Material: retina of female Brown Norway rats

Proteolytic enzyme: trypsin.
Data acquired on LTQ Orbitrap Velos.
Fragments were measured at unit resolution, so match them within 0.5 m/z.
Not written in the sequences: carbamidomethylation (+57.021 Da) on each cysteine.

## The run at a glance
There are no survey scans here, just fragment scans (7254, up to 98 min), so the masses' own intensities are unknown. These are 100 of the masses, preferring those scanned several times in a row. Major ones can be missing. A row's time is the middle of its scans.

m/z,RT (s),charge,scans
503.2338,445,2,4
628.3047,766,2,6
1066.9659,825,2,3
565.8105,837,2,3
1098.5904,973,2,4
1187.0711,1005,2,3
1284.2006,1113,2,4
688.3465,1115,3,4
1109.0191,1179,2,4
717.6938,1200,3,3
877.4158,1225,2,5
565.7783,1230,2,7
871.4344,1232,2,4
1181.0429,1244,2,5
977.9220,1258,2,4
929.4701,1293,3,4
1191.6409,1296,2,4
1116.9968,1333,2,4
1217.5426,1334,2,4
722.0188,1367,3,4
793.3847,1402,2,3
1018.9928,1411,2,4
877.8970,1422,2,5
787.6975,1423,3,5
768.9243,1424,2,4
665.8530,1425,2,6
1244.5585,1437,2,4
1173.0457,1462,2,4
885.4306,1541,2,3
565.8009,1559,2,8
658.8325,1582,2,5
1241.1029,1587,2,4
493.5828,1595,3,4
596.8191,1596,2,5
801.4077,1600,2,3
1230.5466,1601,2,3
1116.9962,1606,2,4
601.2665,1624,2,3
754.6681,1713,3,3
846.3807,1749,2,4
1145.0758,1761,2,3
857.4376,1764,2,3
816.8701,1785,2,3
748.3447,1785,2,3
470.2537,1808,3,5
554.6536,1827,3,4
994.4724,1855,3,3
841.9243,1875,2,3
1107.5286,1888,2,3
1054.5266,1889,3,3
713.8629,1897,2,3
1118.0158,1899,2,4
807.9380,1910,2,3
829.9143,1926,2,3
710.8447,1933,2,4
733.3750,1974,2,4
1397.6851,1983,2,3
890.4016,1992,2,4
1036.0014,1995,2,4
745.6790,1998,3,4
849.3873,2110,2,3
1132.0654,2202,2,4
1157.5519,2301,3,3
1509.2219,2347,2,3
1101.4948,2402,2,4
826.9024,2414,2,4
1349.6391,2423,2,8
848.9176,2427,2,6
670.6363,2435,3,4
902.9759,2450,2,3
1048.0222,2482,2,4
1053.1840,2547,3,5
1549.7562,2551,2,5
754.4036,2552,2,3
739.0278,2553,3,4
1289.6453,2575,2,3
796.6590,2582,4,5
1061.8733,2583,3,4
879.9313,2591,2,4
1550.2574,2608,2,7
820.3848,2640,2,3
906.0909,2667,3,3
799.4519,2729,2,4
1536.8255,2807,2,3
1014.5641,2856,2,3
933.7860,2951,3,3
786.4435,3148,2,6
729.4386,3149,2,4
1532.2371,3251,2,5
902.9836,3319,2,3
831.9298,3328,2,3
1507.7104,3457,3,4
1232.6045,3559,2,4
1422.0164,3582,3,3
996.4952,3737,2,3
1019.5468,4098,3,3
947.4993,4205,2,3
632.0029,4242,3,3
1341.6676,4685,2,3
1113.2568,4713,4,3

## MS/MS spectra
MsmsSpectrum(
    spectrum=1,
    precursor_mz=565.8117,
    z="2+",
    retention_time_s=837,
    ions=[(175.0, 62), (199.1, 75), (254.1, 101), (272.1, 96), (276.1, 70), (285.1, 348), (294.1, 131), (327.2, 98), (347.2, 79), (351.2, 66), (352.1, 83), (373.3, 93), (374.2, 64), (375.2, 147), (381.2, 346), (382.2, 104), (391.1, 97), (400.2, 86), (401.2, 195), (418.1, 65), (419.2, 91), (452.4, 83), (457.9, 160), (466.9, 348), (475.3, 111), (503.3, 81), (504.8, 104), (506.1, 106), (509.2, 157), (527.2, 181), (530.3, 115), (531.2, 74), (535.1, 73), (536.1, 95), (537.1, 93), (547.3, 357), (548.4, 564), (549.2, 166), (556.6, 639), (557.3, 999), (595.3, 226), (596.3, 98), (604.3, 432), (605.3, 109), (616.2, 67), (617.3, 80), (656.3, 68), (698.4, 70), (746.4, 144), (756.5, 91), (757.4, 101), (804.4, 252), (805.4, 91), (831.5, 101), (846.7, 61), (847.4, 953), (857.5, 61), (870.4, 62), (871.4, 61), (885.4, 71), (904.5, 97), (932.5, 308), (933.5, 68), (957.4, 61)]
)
Marked peaks: y1 +R (175.0) | y3 +TA (347.2) | y4 +Q (475.3) | y5 +E (604.3) | y7 +SL (804.4) | y8 +Q (932.5) | y8²⁺ (466.9) | b2 +VV (199.1) | b3 +Q (327.2) | b5 +SL (527.2) | b6 +E (656.3) | b8 +QT (885.4) | b5-H2O (509.2) | a7 (756.5) | a8 (857.5) | precursor-H2O²⁺ (556.6) | y5 M+1 (605.3) | y7 M+1 (805.4) | y8 M+1 (933.5)
Proposed peptide: VVQSLEQTAR, 99%
Protein: Translin (Tsn, E9PT79)

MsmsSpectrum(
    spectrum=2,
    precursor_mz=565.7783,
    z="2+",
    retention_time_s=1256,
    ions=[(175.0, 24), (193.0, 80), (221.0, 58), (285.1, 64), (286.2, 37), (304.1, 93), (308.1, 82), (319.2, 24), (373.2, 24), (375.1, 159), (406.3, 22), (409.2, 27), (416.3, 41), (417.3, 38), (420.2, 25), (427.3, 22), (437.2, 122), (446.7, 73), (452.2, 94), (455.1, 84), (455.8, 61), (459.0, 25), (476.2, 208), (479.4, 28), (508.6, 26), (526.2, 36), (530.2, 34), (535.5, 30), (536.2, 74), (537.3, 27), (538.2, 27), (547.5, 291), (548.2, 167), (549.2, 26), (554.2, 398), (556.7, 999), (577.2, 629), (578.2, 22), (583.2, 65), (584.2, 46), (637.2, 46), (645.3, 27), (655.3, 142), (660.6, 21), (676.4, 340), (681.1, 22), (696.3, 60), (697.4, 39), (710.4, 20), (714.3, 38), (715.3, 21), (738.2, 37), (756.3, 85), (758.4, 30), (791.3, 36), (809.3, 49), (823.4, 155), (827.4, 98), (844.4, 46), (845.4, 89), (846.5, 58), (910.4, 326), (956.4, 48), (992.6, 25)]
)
Marked peaks: y1 +R (175.0) | y2 +E (304.1) | y3 +A (375.1) | y4 +T (476.2) | y5 +T (577.2) | y6 +V (676.4) | y7 +F (823.4) | y8 +S (910.4) | b2 +GY (221.0) | b3 +S (308.1) | b4 +F (455.1) | b5 +V (554.2) | b6 +T (655.3) | b7 +T (756.3) | b8 +A (827.4) | b9 +E (956.4) | b4-H2O (437.2) | b5-H2O (536.2) | b8-H2O (809.3) | a2 (193.0) | a5 (526.2) | precursor-H2O²⁺ (556.7) | y5 M+1 (578.2)
Proposed peptide: GYSFVTTAER, 99%
Protein: Actin, alpha cardiac muscle 1 (Actc1, P68035) (or a close relative)

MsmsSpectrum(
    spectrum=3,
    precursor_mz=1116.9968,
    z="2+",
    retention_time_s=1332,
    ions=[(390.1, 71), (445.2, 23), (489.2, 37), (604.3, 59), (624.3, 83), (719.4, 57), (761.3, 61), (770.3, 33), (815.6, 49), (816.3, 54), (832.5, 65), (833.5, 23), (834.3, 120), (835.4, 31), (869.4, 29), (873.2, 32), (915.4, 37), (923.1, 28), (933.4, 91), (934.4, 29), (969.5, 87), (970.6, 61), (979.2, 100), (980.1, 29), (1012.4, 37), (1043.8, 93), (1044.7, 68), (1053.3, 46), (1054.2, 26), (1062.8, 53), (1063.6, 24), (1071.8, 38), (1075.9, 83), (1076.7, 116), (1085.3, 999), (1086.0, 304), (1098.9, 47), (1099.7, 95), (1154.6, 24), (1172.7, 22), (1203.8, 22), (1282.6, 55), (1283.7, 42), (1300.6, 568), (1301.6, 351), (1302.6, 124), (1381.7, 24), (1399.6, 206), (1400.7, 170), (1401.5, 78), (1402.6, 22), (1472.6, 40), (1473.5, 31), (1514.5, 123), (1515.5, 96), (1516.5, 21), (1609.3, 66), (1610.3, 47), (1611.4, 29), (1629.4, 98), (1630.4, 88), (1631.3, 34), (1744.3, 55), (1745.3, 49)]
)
Marked peaks: y5 (624.3) | y6 +H (761.3) | y7 +A (832.5) | y8 +H (969.5) | y11 +PSF (1300.6) | y12 +V (1399.6) | y13 +D (1514.5) | y14 +D (1629.4) | y17²⁺ +IVD (979.2) | b3 +M[Oxidation]EI (390.1) | b4 +V (489.2) | b5 +D (604.3) | b6 +D (719.4) | b7 +D (834.3) | b8 +V (933.4) | b13 (1472.6) | y11-H2O (1282.6) | y12-H2O (1381.7) | b7-H2O (816.3) | b8-H2O (915.4) | b9-H2O (1012.4) | y18²⁺ or b18²⁺ (1043.8) | y9-NH3 or b10-H2O (1099.7) | y7 M+1 (833.5) | b7 M+1 (835.4) | b8 M+1 (934.4) | y8 M+1 (970.6) | y11 M+1 (1301.6) | y12 M+1 (1400.7) | b13 M+1 (1473.5) | y13 M+1 (1515.5) | y14 M+1 (1630.4)
Proposed peptide: M[Oxidation]EIVDDDVPSFHAHGYQEK, 99%
Protein: Beta-crystallin B2 (Crybb2, P62697)

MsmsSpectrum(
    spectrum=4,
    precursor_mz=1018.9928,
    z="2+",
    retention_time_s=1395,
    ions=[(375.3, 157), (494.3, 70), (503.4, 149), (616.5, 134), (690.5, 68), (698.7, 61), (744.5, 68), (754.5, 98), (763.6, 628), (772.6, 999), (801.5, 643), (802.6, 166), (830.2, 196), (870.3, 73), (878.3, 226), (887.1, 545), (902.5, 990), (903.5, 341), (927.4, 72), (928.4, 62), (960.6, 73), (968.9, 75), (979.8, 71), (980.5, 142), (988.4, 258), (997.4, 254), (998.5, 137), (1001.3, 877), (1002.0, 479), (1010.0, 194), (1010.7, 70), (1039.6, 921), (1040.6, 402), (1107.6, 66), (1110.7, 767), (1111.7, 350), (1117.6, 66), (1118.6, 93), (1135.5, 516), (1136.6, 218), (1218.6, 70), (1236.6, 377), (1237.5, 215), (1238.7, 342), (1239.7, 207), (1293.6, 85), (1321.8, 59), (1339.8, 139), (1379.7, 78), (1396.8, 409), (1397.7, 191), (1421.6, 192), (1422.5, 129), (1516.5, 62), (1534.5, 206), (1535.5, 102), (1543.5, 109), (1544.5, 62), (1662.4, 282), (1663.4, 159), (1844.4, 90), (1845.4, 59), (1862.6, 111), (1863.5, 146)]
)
Marked peaks: y3 +SIR (375.3) | y4 +Q (503.4) | y5 +L (616.5) | y6 +Q (744.5) | y7 +G (801.5) | y8 +T (902.5) | y9 +H (1039.6) | y10 +A (1110.7) | y11 +Q (1238.7) | y12 +T (1339.8) | y13 +G (1396.8) | y14²⁺ +F (772.6) | y15²⁺ +D (830.2) | y16²⁺ +N (887.1) | b4 (494.3) | b8 (927.4) | b10 +AH (1135.5) | b11 +T (1236.6) | b12 +G (1293.6) | b13 +Q (1421.6) | y12-H2O (1321.8) | y13-NH3 (1379.7) | b9-H2O (980.5) | b10-H2O (1117.6) | b10-NH3 (1118.6) | b11-H2O (1218.6) | a10 (1107.6) | precursor-H2O²⁺ (1010.0) | y7 M+1 (802.6) | y8 M+1 (903.5) | y9 M+1 (1040.6) | y10 M+1 (1111.7) | b10 M+1 (1136.6) | b11 M+1 (1237.5) | y11 M+1 (1239.7) | y13 M+1 (1397.7) | b13 M+1 (1422.5)
Proposed peptide: TYNDFGTQAHTGQLQSIR, 99%
Protein: Beta-crystallin A2 (Cryba2, F7ET28)

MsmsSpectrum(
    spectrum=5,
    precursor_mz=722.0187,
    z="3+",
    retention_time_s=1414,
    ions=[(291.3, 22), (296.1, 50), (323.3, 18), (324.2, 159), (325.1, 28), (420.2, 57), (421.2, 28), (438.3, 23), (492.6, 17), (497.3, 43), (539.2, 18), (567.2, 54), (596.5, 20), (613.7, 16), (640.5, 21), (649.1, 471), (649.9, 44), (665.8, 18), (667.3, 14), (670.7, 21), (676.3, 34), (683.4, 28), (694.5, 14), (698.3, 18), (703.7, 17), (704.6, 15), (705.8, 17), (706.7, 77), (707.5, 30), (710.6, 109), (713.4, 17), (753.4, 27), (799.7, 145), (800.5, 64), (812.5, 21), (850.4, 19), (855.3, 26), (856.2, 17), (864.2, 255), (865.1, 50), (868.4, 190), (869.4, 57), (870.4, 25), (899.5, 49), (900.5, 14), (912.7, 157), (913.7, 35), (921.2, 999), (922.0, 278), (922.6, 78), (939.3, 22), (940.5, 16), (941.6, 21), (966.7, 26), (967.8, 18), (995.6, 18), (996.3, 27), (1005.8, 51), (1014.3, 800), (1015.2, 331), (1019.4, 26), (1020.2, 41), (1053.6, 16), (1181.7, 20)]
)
Marked peaks: y11²⁺ (649.1) | y12²⁺ +D (706.7) | y13²⁺ +W (799.7) | y14²⁺ +E (864.2) | y15²⁺ +N (921.2) | y16²⁺ +W (1014.3) | b2 +HW (324.2) | b3 +N (438.3) | b4 +E (567.2) | b5 +W (753.4) | b6 +D (868.4) | b7 +A (939.3) | b3-H2O (420.2) | a2 (296.1) | b6 M+1 (869.4) | b7 M+1 (940.5)
Proposed peptide: HWNEWDANQPQLQSVRR, 99%
Protein: Beta-crystallin B3 (Crybb3, P02524)

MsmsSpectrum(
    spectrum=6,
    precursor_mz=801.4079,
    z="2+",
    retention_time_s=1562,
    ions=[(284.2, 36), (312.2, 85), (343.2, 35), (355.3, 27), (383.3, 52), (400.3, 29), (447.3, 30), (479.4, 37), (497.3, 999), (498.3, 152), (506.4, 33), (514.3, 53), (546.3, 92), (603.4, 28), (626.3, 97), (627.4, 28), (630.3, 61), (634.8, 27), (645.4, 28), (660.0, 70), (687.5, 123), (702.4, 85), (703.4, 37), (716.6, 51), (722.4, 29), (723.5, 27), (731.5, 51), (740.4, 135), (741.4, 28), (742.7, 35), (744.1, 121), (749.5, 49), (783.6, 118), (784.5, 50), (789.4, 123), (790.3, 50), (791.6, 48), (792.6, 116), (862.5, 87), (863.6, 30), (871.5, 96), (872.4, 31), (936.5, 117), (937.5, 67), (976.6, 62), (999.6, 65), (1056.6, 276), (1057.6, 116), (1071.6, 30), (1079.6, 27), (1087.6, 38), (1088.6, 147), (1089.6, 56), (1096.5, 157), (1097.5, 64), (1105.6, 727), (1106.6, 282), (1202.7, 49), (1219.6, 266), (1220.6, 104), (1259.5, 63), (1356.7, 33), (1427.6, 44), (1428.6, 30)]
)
Marked peaks: y4 (400.3) | y5 +P (497.3) | y6 +E (626.3) | y7 +N (740.4) | y8 +M (871.5) | y9 +Q (999.6) | y10 +G (1056.6) | y11 +Y (1219.6) | y12²⁺ +V (660.0) | y13²⁺ +L (716.6) | b3 +VAL (284.2) | b4 +V (383.3) | b5 +Y (546.3) | b6 +G (603.4) | b7 +Q (731.5) | b8 +M (862.5) | b9 +N (976.6) | b10 +E (1105.6) | b11 +P (1202.7) | b13 +PG (1356.7) | b14 +A (1427.6) | y5-H2O (479.4) | y7-H2O (722.4) | b10-H2O (1087.6) | b10-NH3 (1088.6) | a4 (355.3) | precursor-H2O²⁺ (792.6) | y5 M+1 (498.3) | y6 M+1 (627.4) | y7 M+1 (741.4) | b8 M+1 (863.6) | y8 M+1 (872.4) | y10 M+1 (1057.6) | b10-NH3 M+1 (1089.6) | b10 M+1 (1106.6) | y11 M+1 (1220.6) | b14 M+1 (1428.6)
Proposed peptide: VALVYGQMNEPPGAR, 99%
Protein: ATP synthase F(1) complex catalytic subunit beta, mitochondrial (Atp5f1b, P10719)

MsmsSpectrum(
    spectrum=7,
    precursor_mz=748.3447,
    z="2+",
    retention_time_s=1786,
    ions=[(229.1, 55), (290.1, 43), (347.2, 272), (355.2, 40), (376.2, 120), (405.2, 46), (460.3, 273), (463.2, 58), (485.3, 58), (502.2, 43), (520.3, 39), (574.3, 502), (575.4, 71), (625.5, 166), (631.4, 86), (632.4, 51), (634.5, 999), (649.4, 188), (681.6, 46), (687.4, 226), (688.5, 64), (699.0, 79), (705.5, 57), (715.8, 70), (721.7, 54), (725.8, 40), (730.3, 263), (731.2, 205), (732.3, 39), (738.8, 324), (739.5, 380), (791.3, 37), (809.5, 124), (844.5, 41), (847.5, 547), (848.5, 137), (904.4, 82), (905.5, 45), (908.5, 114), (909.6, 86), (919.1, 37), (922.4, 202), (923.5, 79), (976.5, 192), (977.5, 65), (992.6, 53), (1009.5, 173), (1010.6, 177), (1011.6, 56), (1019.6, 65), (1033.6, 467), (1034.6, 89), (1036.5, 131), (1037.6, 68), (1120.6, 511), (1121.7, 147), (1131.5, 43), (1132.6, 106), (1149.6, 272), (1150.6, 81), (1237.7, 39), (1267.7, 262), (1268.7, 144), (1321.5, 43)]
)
Marked peaks: y2 +DR (290.1) | y3 +G (347.2) | y4 +L (460.3) | y5 +N (574.3) | y6 +L (687.4) | y7 +C (847.5) | y8 +E (976.5) | y9 +G (1033.6) | y10 +S (1120.6) | y11 +F (1267.7) | y11²⁺ (634.5) | y12²⁺ +E (699.0) | b2 +VE (229.1) | b3 +F (376.2) | b4 +S (463.2) | b5 +G (520.3) | b6 +E (649.4) | b7 +C (809.5) | b8 +L (922.4) | b9 +N (1036.5) | b10 +L (1149.6) | b12 +GD (1321.5) | y11-H2O²⁺ (625.5) | b5-H2O (502.2) | b6-H2O (631.4) | b7-H2O (791.3) | b8-H2O (904.4) | b9-NH3 (1019.6) | b10-H2O (1131.5) | b10-NH3 (1132.6) | precursor-H2O²⁺ (739.5) | y5 M+1 (575.4) | y6 M+1 (688.5) | y7 M+1 (848.5) | b8-H2O M+1 (905.5) | b8 M+1 (923.5) | y8 M+1 (977.5) | y9 M+1 (1034.6) | b9 M+1 (1037.6) | y10 M+1 (1121.7) | b10 M+1 (1150.6) | y11 M+1 (1268.7)
Proposed peptide: VEFSGECLNLGDR, 99%
Protein: Beta-crystallin B1 (Crybb1, P02523)

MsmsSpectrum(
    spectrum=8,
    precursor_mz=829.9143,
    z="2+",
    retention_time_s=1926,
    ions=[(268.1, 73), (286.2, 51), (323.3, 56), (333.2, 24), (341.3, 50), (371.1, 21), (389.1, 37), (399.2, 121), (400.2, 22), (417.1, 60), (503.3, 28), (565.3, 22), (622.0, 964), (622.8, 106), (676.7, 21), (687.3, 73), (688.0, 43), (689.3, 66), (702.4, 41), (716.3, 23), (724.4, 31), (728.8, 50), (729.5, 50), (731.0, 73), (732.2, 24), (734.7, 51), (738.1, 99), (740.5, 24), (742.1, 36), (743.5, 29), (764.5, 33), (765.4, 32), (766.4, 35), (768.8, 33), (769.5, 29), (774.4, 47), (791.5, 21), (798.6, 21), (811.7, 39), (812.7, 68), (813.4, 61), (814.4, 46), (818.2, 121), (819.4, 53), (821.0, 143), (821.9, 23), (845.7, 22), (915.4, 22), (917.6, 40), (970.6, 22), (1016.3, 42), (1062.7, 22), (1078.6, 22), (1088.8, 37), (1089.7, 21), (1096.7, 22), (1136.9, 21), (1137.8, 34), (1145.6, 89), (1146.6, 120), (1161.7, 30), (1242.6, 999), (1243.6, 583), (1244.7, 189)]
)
Marked peaks: y3 +ASR (333.2) | y5 +GL (503.3) | y7 +GE (689.3) | y8 +E (818.2) | y9 +V (917.6) | y11 +PM (1145.6) | y12 +P (1242.6) | y12²⁺ (622.0) | y13²⁺ +M (687.3) | y14²⁺ +T (738.1) | b3 +LAT (286.2) | b4 +M (417.1) | b9 (970.6) | b3-H2O (268.1) | b4-H2O (399.2) | b7-H2O (724.4) | a4 (389.1) | a8 (813.4) | precursor-H2O²⁺ (821.0) | b4-H2O M+1 (400.2) | y8 M+1 (819.4) | y12 M+1 (1243.6)
Proposed peptide: LATMPPMVEGEGLASR, 99%
Protein: Ankyrin 2 (Ank2, F1M5N3)

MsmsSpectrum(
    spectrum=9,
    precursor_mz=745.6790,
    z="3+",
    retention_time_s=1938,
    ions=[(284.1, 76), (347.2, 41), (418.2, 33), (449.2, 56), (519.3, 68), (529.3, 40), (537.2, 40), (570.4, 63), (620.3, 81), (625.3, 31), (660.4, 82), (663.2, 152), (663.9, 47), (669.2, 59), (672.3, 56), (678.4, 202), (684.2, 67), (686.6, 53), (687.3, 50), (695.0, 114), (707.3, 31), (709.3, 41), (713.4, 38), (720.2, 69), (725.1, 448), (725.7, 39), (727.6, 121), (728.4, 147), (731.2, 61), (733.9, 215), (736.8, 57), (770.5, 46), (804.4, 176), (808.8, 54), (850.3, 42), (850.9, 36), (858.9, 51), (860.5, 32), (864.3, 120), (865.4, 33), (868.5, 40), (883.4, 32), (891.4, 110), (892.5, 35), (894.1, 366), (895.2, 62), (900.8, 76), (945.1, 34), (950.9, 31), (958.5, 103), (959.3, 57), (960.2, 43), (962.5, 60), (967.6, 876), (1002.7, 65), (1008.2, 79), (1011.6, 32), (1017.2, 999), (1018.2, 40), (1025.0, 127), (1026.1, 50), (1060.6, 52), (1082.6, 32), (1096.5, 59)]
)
Marked peaks: y3 +DGR (347.2) | y4 +A (418.2) | y5 +T (519.3) | y6 +T (620.3) | y8 +DE (864.3) | y9 +F (1011.6) | y10²⁺ +K (570.4) | y12²⁺ +GE (663.2) | y14²⁺ +TL (770.5) | y16²⁺ +SC (894.1) | y18²⁺ +VF (1017.2) | b4 (449.2) | b10 (1096.5) | b15²⁺ (858.9) | b17²⁺ +TA (945.1) | y17-H2O²⁺ (958.5) | b3-H2O (284.1) | b6-H2O or y18³⁺ (678.4) | y17²⁺ or b9 (967.6) | y8 M+1 (865.4)
Proposed peptide: TTVFSCTLGEKFDETTADGR, 99%
Protein: Fatty acid-binding protein 5 (Fabp5, P55053)

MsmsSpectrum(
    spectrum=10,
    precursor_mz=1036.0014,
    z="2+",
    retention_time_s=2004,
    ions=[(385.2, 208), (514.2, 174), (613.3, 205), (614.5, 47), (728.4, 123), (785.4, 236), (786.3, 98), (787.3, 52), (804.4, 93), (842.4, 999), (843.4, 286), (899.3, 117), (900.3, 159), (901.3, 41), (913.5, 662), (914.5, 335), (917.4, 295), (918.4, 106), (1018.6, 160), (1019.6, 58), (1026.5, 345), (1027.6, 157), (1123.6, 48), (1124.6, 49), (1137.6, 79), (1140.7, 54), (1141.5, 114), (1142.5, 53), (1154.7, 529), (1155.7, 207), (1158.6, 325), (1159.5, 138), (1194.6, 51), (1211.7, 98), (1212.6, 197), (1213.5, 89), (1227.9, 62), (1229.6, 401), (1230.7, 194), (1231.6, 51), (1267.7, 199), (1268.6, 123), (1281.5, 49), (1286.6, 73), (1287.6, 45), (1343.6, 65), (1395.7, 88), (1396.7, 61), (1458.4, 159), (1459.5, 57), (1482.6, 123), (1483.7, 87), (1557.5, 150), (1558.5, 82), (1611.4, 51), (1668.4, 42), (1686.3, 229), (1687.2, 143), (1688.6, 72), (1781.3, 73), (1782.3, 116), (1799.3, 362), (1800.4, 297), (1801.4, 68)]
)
Marked peaks: y3 +LPR (385.2) | y4 +E (514.2) | y5 +V (613.3) | y6 +D (728.4) | y7 +G (785.4) | y8 +G (842.4) | y9 +A (913.5) | y10 +L (1026.5) | y11 +Q (1154.7) | y12 +I (1267.7) | y13 +Q (1395.7) | b7 (804.4) | b8 +I (917.4) | b10 +QL (1158.6) | b11 +A (1229.6) | b12 +G (1286.6) | b13 +G (1343.6) | y11-NH3 (1137.6) | b8-H2O (899.3) | b8-NH3 (900.3) | b10-NH3 (1141.5) | b11-NH3 (1212.6) | y5 M+1 (614.5) | y8 M+1 (843.4) | b8-NH3 M+1 (901.3) | y9 M+1 (914.5) | b8 M+1 (918.4) | y10 M+1 (1027.6) | b10-NH3 M+1 (1142.5) | y11 M+1 (1155.7) | b10 M+1 (1159.5) | b11-NH3 M+1 (1213.5) | b11 M+1 (1230.7) | y12 M+1 (1268.6) | b12 M+1 (1287.6) | y13 M+1 (1396.7)
Proposed peptide: NETDESQIQLAGGDVELPR, 99%
Protein: Complexin 3 (Cplx3, D4ABY0)

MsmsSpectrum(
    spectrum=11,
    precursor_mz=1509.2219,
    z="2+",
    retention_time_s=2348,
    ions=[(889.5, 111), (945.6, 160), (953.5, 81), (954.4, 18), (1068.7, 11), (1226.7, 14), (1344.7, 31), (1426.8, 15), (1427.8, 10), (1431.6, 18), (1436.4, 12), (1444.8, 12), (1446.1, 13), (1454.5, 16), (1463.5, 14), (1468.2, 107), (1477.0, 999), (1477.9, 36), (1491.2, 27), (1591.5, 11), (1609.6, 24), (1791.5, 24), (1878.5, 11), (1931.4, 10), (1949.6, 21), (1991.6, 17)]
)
Marked peaks: y9 (953.5) | b8 (945.6) | b12 (1344.7) | b18 (1949.6) | y9 M+1 (954.4)
Proposed peptide: YRLPSNVDQSALSCSLSADGM[Oxidation]LTFSGPK, 90%
Protein: Alpha-crystallin A chain (Cryaa, P24623)

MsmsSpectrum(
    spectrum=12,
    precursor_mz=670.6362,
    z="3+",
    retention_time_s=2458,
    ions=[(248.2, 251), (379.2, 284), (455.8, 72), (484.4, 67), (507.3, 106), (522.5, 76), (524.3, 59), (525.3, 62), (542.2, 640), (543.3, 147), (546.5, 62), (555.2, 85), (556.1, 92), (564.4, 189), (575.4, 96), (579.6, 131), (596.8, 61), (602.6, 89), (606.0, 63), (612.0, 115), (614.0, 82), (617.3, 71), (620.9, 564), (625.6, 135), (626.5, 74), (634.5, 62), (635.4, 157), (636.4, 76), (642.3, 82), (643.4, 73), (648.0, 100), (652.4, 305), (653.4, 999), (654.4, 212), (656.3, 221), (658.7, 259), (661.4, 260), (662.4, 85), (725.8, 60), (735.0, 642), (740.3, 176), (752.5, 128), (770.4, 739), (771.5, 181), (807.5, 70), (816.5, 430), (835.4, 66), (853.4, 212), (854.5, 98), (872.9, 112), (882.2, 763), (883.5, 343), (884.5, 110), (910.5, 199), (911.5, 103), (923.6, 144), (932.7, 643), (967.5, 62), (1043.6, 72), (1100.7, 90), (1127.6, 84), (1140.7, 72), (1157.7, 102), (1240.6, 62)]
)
Marked peaks: y2 +TK (248.2) | y3 +M (379.2) | y4 +Y (542.2) | y6 +VE (770.4) | y7 +L (883.5) | y8 +C (1043.6) | y8²⁺ (522.5) | y9 +G (1100.7) | y10 +G (1157.7) | y10²⁺ (579.6) | b7 (740.3) | b8 +L (853.4) | b9 +G (910.5) | b9²⁺ (455.8) | b10 +G (967.5) | b10²⁺ (484.4) | b11 +C (1127.6) | b11²⁺ (564.4) | b12 +L (1240.6) | b12²⁺ (620.9) | b14²⁺ +VE (735.0) | b15²⁺ +Y (816.5) | b16²⁺ +M (882.2) | b17²⁺ +T (932.7) | y4-H2O (524.3) | y4-NH3 (525.3) | y5-H2O (653.4) | y6-H2O (752.5) | b12-H2O²⁺ (612.0) | b13-H2O²⁺ (661.4) | b14-H2O²⁺ (725.8) | b15-H2O²⁺ (807.5) | b16-H2O²⁺ (872.9) | b17-H2O²⁺ (923.6) | y4 M+1 (543.3) | y5-H2O M+1 (654.4) | y6 M+1 (771.5) | b8 M+1 (854.5) | y7 M+1 (884.5) | b9 M+1 (911.5)
Proposed peptide: N[Deamidated]HATAEDLGGCLVEYMTK, 95%
Protein: Phakinin (Bfsp2, D3ZER2)

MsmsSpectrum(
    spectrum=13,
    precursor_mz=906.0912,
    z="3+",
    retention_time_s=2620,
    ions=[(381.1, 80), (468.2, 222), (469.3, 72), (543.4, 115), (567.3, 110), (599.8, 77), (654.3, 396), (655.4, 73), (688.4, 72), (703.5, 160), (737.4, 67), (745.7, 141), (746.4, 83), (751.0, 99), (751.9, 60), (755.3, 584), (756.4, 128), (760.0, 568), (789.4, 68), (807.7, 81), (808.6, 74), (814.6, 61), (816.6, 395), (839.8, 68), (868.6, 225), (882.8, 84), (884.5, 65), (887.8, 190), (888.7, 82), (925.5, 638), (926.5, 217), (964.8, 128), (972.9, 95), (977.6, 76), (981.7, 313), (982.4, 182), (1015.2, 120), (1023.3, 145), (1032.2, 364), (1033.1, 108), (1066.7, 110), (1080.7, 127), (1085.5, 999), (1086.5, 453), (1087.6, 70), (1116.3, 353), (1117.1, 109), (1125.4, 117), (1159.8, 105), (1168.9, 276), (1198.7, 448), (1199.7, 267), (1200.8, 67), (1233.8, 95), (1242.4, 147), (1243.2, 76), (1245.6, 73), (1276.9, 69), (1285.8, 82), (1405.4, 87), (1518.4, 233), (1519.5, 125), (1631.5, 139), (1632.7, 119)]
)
Marked peaks: y3 +FSK (381.1) | y4 +S (468.2) | y5 +V (567.3) | y6 +S (654.3) | y7 +T (755.3) | y8 +I (868.6) | y9 +G (925.5) | y10 +C (1085.5) | y10²⁺ (543.4) | y11 +I (1198.7) | y11²⁺ (599.8) | y15²⁺ (839.8) | y17²⁺ +YS (964.8) | y18²⁺ +T (1015.2) | y19²⁺ +M (1080.7) | b6 (688.4) | b7 +T (789.4) | b12 (1405.4) | b12²⁺ (703.5) | b13²⁺ +I (760.0) | b14²⁺ +I (816.6) | b17²⁺ +CGI (981.7) | b18²⁺ +T (1032.2) | b20²⁺ +SV (1125.4) | b21²⁺ +S (1168.9) | b22²⁺ +F (1242.4) | b23²⁺ +S (1285.8) | y7-H2O (737.4) | b13-H2O²⁺ (751.0) | y16²⁺ or y23³⁺ (882.8) | b17-NH3²⁺ or b17-H2O²⁺ (972.9) | y4 M+1 (469.3) | y6 M+1 (655.4) | y7 M+1 (756.4) | y9 M+1 (926.5) | y10 M+1 (1086.5) | y11 M+1 (1199.7)
Proposed peptide: ADQELMTYSHDNIICGITSVSFSK, 99%
Protein: Guanine nucleotide-binding protein G(I)/G(S)/G(T) subunit beta-1 (Gnb1, P54311)

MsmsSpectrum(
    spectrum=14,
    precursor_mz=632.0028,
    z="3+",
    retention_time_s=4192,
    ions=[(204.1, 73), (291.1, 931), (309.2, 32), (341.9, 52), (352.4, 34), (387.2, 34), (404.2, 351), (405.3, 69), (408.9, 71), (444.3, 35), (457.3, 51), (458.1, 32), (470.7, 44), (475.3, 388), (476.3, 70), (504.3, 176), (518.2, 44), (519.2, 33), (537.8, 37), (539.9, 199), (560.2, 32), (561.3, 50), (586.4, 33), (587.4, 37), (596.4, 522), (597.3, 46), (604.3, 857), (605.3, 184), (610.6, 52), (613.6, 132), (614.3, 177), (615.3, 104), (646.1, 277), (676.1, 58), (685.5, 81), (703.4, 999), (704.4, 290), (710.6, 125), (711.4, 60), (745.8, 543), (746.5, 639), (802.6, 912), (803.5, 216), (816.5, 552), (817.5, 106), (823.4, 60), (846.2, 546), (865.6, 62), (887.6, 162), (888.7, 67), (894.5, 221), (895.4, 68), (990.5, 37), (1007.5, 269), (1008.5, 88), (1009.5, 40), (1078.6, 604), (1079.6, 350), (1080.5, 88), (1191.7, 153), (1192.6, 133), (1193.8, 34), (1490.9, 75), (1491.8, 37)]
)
Marked peaks: y2 +GK (204.1) | y3 +S (291.1) | y4 +L (404.2) | y5 +A (475.3) | y6 +E (604.3) | y7 +V (703.4) | y7²⁺ (352.4) | y8 +I (816.5) | y8²⁺ (408.9) | y9 +A (887.6) | y9²⁺ (444.3) | b8 (823.4) | b9 +A (894.5) | b10 +L (1007.5) | b10²⁺ (504.3) | b11 +A (1078.6) | b11²⁺ (539.9) | b12 +I (1191.7) | b12²⁺ (596.4) | b13²⁺ +V (646.1) | b14²⁺ +E (710.6) | b15²⁺ +A (745.8) | b16²⁺ +L (802.6) | b17²⁺ +S (846.2) | y4-NH3 (387.2) | y5-H2O (457.3) | y6-H2O (586.4) | y7-H2O (685.5) | b18-H2O²⁺ (865.6) | y4 M+1 (405.3) | y5 M+1 (476.3) | y6 M+1 (605.3) | y7 M+1 (704.4) | y8 M+1 (817.5) | y9 M+1 (888.7) | b9 M+1 (895.4) | b10 M+1 (1008.5) | b11 M+1 (1079.6) | b12 M+1 (1192.6)
Proposed peptide: GPGTSFEFALAIVEALSGK, 99%
Protein: Parkinson disease protein 7 homolog (Park7, O88767)

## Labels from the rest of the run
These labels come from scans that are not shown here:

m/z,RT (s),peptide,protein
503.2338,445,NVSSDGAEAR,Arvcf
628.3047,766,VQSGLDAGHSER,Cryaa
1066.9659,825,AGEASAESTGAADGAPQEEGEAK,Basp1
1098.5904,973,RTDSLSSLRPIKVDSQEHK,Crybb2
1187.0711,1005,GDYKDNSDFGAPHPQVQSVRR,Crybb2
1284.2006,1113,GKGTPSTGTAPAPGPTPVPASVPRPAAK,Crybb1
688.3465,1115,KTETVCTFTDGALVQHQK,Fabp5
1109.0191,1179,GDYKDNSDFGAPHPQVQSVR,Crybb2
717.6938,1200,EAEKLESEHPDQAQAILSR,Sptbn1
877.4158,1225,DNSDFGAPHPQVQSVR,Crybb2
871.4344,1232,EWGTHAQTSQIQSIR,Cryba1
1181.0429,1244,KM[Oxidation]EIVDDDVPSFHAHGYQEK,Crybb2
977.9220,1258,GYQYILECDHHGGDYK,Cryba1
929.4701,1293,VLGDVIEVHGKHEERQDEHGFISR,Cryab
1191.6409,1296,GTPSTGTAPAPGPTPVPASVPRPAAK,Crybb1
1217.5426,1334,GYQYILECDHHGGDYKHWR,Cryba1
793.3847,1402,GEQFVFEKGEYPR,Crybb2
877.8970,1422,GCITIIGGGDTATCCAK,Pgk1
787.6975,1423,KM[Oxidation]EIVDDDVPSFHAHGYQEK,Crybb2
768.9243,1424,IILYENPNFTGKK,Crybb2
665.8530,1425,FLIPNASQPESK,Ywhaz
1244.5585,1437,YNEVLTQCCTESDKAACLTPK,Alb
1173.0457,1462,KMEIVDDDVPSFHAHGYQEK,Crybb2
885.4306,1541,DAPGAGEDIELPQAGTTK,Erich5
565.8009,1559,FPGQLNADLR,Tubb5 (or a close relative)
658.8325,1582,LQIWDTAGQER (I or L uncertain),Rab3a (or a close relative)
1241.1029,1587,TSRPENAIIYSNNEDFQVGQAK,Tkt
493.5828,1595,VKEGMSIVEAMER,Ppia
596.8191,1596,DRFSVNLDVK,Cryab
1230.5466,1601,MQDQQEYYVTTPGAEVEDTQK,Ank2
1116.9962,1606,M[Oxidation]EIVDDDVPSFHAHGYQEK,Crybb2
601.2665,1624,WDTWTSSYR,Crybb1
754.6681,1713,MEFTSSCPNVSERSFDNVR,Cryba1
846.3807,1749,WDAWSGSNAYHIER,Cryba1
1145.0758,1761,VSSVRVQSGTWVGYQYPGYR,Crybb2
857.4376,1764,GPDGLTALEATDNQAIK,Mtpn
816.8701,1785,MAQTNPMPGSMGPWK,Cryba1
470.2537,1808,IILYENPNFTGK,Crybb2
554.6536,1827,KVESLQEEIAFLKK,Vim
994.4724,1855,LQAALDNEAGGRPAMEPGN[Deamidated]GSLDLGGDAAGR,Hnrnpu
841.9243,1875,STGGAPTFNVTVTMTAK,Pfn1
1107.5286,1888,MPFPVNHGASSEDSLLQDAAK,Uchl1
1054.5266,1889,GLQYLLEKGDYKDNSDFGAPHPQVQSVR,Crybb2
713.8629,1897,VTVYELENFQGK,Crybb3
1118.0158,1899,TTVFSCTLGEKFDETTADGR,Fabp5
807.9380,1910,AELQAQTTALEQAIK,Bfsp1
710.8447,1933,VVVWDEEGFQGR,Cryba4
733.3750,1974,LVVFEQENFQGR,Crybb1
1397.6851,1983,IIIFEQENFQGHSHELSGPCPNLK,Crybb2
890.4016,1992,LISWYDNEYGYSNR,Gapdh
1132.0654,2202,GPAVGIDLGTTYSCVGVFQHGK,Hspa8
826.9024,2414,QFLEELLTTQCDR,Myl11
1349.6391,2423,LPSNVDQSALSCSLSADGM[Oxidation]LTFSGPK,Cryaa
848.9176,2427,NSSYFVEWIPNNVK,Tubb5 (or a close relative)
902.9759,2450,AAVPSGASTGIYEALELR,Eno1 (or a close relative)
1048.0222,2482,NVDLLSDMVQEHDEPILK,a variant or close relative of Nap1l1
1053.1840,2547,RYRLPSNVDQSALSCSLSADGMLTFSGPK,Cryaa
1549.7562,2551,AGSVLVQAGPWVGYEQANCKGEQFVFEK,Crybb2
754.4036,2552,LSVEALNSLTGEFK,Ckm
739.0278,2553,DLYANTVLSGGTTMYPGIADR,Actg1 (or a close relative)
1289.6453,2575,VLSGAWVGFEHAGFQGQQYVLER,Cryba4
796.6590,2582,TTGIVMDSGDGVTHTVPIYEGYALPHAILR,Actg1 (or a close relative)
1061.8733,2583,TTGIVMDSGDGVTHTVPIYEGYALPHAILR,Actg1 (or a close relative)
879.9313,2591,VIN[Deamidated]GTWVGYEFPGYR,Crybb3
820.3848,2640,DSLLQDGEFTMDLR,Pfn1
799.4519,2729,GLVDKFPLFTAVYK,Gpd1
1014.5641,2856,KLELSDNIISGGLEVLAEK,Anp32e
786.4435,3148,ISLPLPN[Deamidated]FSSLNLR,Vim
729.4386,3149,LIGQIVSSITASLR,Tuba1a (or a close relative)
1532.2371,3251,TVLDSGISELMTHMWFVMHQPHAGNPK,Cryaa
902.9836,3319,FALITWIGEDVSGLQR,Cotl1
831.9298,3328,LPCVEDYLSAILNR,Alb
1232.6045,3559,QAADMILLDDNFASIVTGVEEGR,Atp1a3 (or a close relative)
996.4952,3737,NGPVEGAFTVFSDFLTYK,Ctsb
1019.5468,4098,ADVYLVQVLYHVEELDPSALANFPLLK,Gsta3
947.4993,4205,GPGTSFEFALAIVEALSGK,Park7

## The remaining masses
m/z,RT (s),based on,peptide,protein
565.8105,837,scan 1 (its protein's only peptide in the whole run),VVQSLEQTAR,Tsn (rests on one peptide)
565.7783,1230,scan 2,GYSFVTTAER,Actc1 (or a close relative)
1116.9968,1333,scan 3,M[Oxidation]EIVDDDVPSFHAHGYQEK,Crybb2
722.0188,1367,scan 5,HWNEWDANQPQLQSVRR,Crybb3
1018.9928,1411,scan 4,TYNDFGTQAHTGQLQSIR,Cryba2
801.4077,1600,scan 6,VALVYGQMNEPPGAR,Atp5f1b
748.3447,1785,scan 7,VEFSGECLNLGDR,Crybb1
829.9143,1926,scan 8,LATMPPMVEGEGLASR,Ank2
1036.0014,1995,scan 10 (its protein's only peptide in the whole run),NETDESQIQLAGGDVELPR,Cplx3 (rests on one peptide)
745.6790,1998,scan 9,TTVFSCTLGEKFDETTADGR,Fabp5
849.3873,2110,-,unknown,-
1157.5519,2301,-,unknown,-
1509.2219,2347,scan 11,YRLPSNVDQSALSCSLSADGM[Oxidation]LTFSGPK,Cryaa
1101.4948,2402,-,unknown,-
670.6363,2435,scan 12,N[Deamidated]HATAEDLGGCLVEYMTK,Bfsp2
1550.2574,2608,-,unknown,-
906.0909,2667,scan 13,ADQELMTYSHDNIICGITSVSFSK,Gnb1
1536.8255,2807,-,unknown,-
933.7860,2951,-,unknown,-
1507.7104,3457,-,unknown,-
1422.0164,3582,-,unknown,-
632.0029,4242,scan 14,GPGTSFEFALAIVEALSGK,Park7
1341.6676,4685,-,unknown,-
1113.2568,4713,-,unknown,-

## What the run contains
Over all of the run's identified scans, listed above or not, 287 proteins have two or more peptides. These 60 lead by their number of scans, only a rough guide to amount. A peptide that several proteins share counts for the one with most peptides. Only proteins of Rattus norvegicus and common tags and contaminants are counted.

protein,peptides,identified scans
"Alpha-crystallin A chain (Cryaa, P24623)",27,487
"Beta-crystallin B2 (Crybb2, P62697)",37,255
"Alpha-crystallin B chain (Cryab, P23928)",23,224
"Beta-crystallin A4 (Cryba4, P56374)",18,197
"Beta-crystallin A3 (Cryba1, P14881)",23,189
"Beta-crystallin B1 (Crybb1, P02523)",27,132
"Vimentin (Vim, P31000)",48,122
"Actin, cytoplasmic 2 (Actg1, P63259) (or a close relative)",29,120
"Beta-crystallin A2 (Cryba2, F7ET28)",16,105
"Glyceraldehyde-3-phosphate dehydrogenase (Gapdh, P04797)",21,82
"Tubulin beta-5 chain (Tubb5, P69897)",29,81
"Phosphoglycerate kinase 1 (Pgk1, P16617)",31,71
"Spectrin alpha chain, non-erythrocytic 1 (Sptan1, P16086)",44,67
"Alpha-enolase (Eno1, P04764)",24,67
"Beta-crystallin B3 (Crybb3, P02524)",22,67
"Fatty acid-binding protein 5 (Fabp5, P55053)",19,60
"Tubulin alpha-1A chain (Tuba1a, P68370) (or a close relative)",23,57
"Albumin (Alb, P02770)",34,55
"Phakinin (Bfsp2, D3ZER2)",26,55
"Clathrin heavy chain 1 (Cltc, P11442)",32,47
"S-arrestin (Sag, P15887)",21,47
"Spectrin beta chain (Sptbn1, A6JQC5)",30,43
"Filensin (Bfsp1, Q02435)",21,38
"Pyruvate kinase PKM (Pkm, P11980)",25,36
"Lengsin (Lgsn, Q7TT51)",22,36
"ATP synthase F(1) complex catalytic subunit beta, mitochondrial (Atp5f1b, P10719)",21,35
"Heat shock cognate 71 kDa protein (Hspa8, P63018)",19,32
"Fructose-bisphosphate aldolase A (Aldoa, P05065)",17,29
"L-lactate dehydrogenase A chain (Ldha, P04642)",15,29
"Heat shock protein beta-1 (Hspb1, P42930)",14,28
"Transketolase (Tkt, P50137)",18,27
"Guanine nucleotide-binding protein G(I)/G(S)/G(T) subunit beta-1 (Gnb1, P54311)",12,27
"Peptidyl-prolyl cis-trans isomerase A (Ppia, P10111)",10,27
"Ankyrin 2 (Ank2, F1M5N3)",16,26
"Creatine kinase B-type (Ckb, P07335)",15,26
"14-3-3 protein zeta/delta (Ywhaz, P63102)",12,26
"Actin, alpha cardiac muscle 1 (Actc1, P68035) (or a close relative)",9,26
"Aldo-keto reductase family 1 member B1 (Akr1b1, P07943)",16,24
"Dihydropyrimidinase-related protein 2 (Dpysl2, P47942)",16,24
"Heterogeneous nuclear ribonucleoproteins A2/B1 (Hnrnpa2b1, A7VJC2)",16,24
"Parkinson disease protein 7 homolog (Park7, O88767)",14,24
"Grifin (Grifin, O88644)",7,24
"Glutamine synthetase (Glul, P09606)",13,23
"Rab GDP dissociation inhibitor beta (Gdi2, P50399)",18,21
"Sodium/potassium-transporting ATPase subunit alpha-3 (Atp1a3, P06687)",12,20
"Hemoglobin subunit alpha-1/2 (Hba1, P01946)",10,20
"Vesicle-fusing ATPase (Nsf, Q9QUL6)",16,19
"Spectrin beta chain, non-erythrocytic 2 (Sptbn2, Q9QWN8)",15,19
"14-3-3 protein epsilon (Ywhae, P62260)",11,19
"G protein subunit alpha transducin 1 (Gnat1, D3ZSS5)",11,19
"Brain acid soluble protein 1 (Basp1, Q05175)",8,19
"Heat shock protein HSP 90-alpha (Hsp90aa1, P82995)",13,18
"Malate dehydrogenase, mitochondrial (Mdh2, P04636)",13,18
"Fructose-bisphosphate aldolase C (Aldoc, P09117)",12,18
"Glucose-6-phosphate isomerase (Gpi, Q6P6V0)",11,18
"Aldehyde dehydrogenase, dimeric NADP-preferring (Aldh3a1, P11883)",13,17
"Elongation factor 2 (Eef2, P05197)",12,17
"Hemoglobin subunit beta-1 (Hbb, P02091)",11,17
"Importin 5 (Ipo5, A0ABK0LAL4)",13,16
"Annexin A5 (Anxa5, P14668)",10,16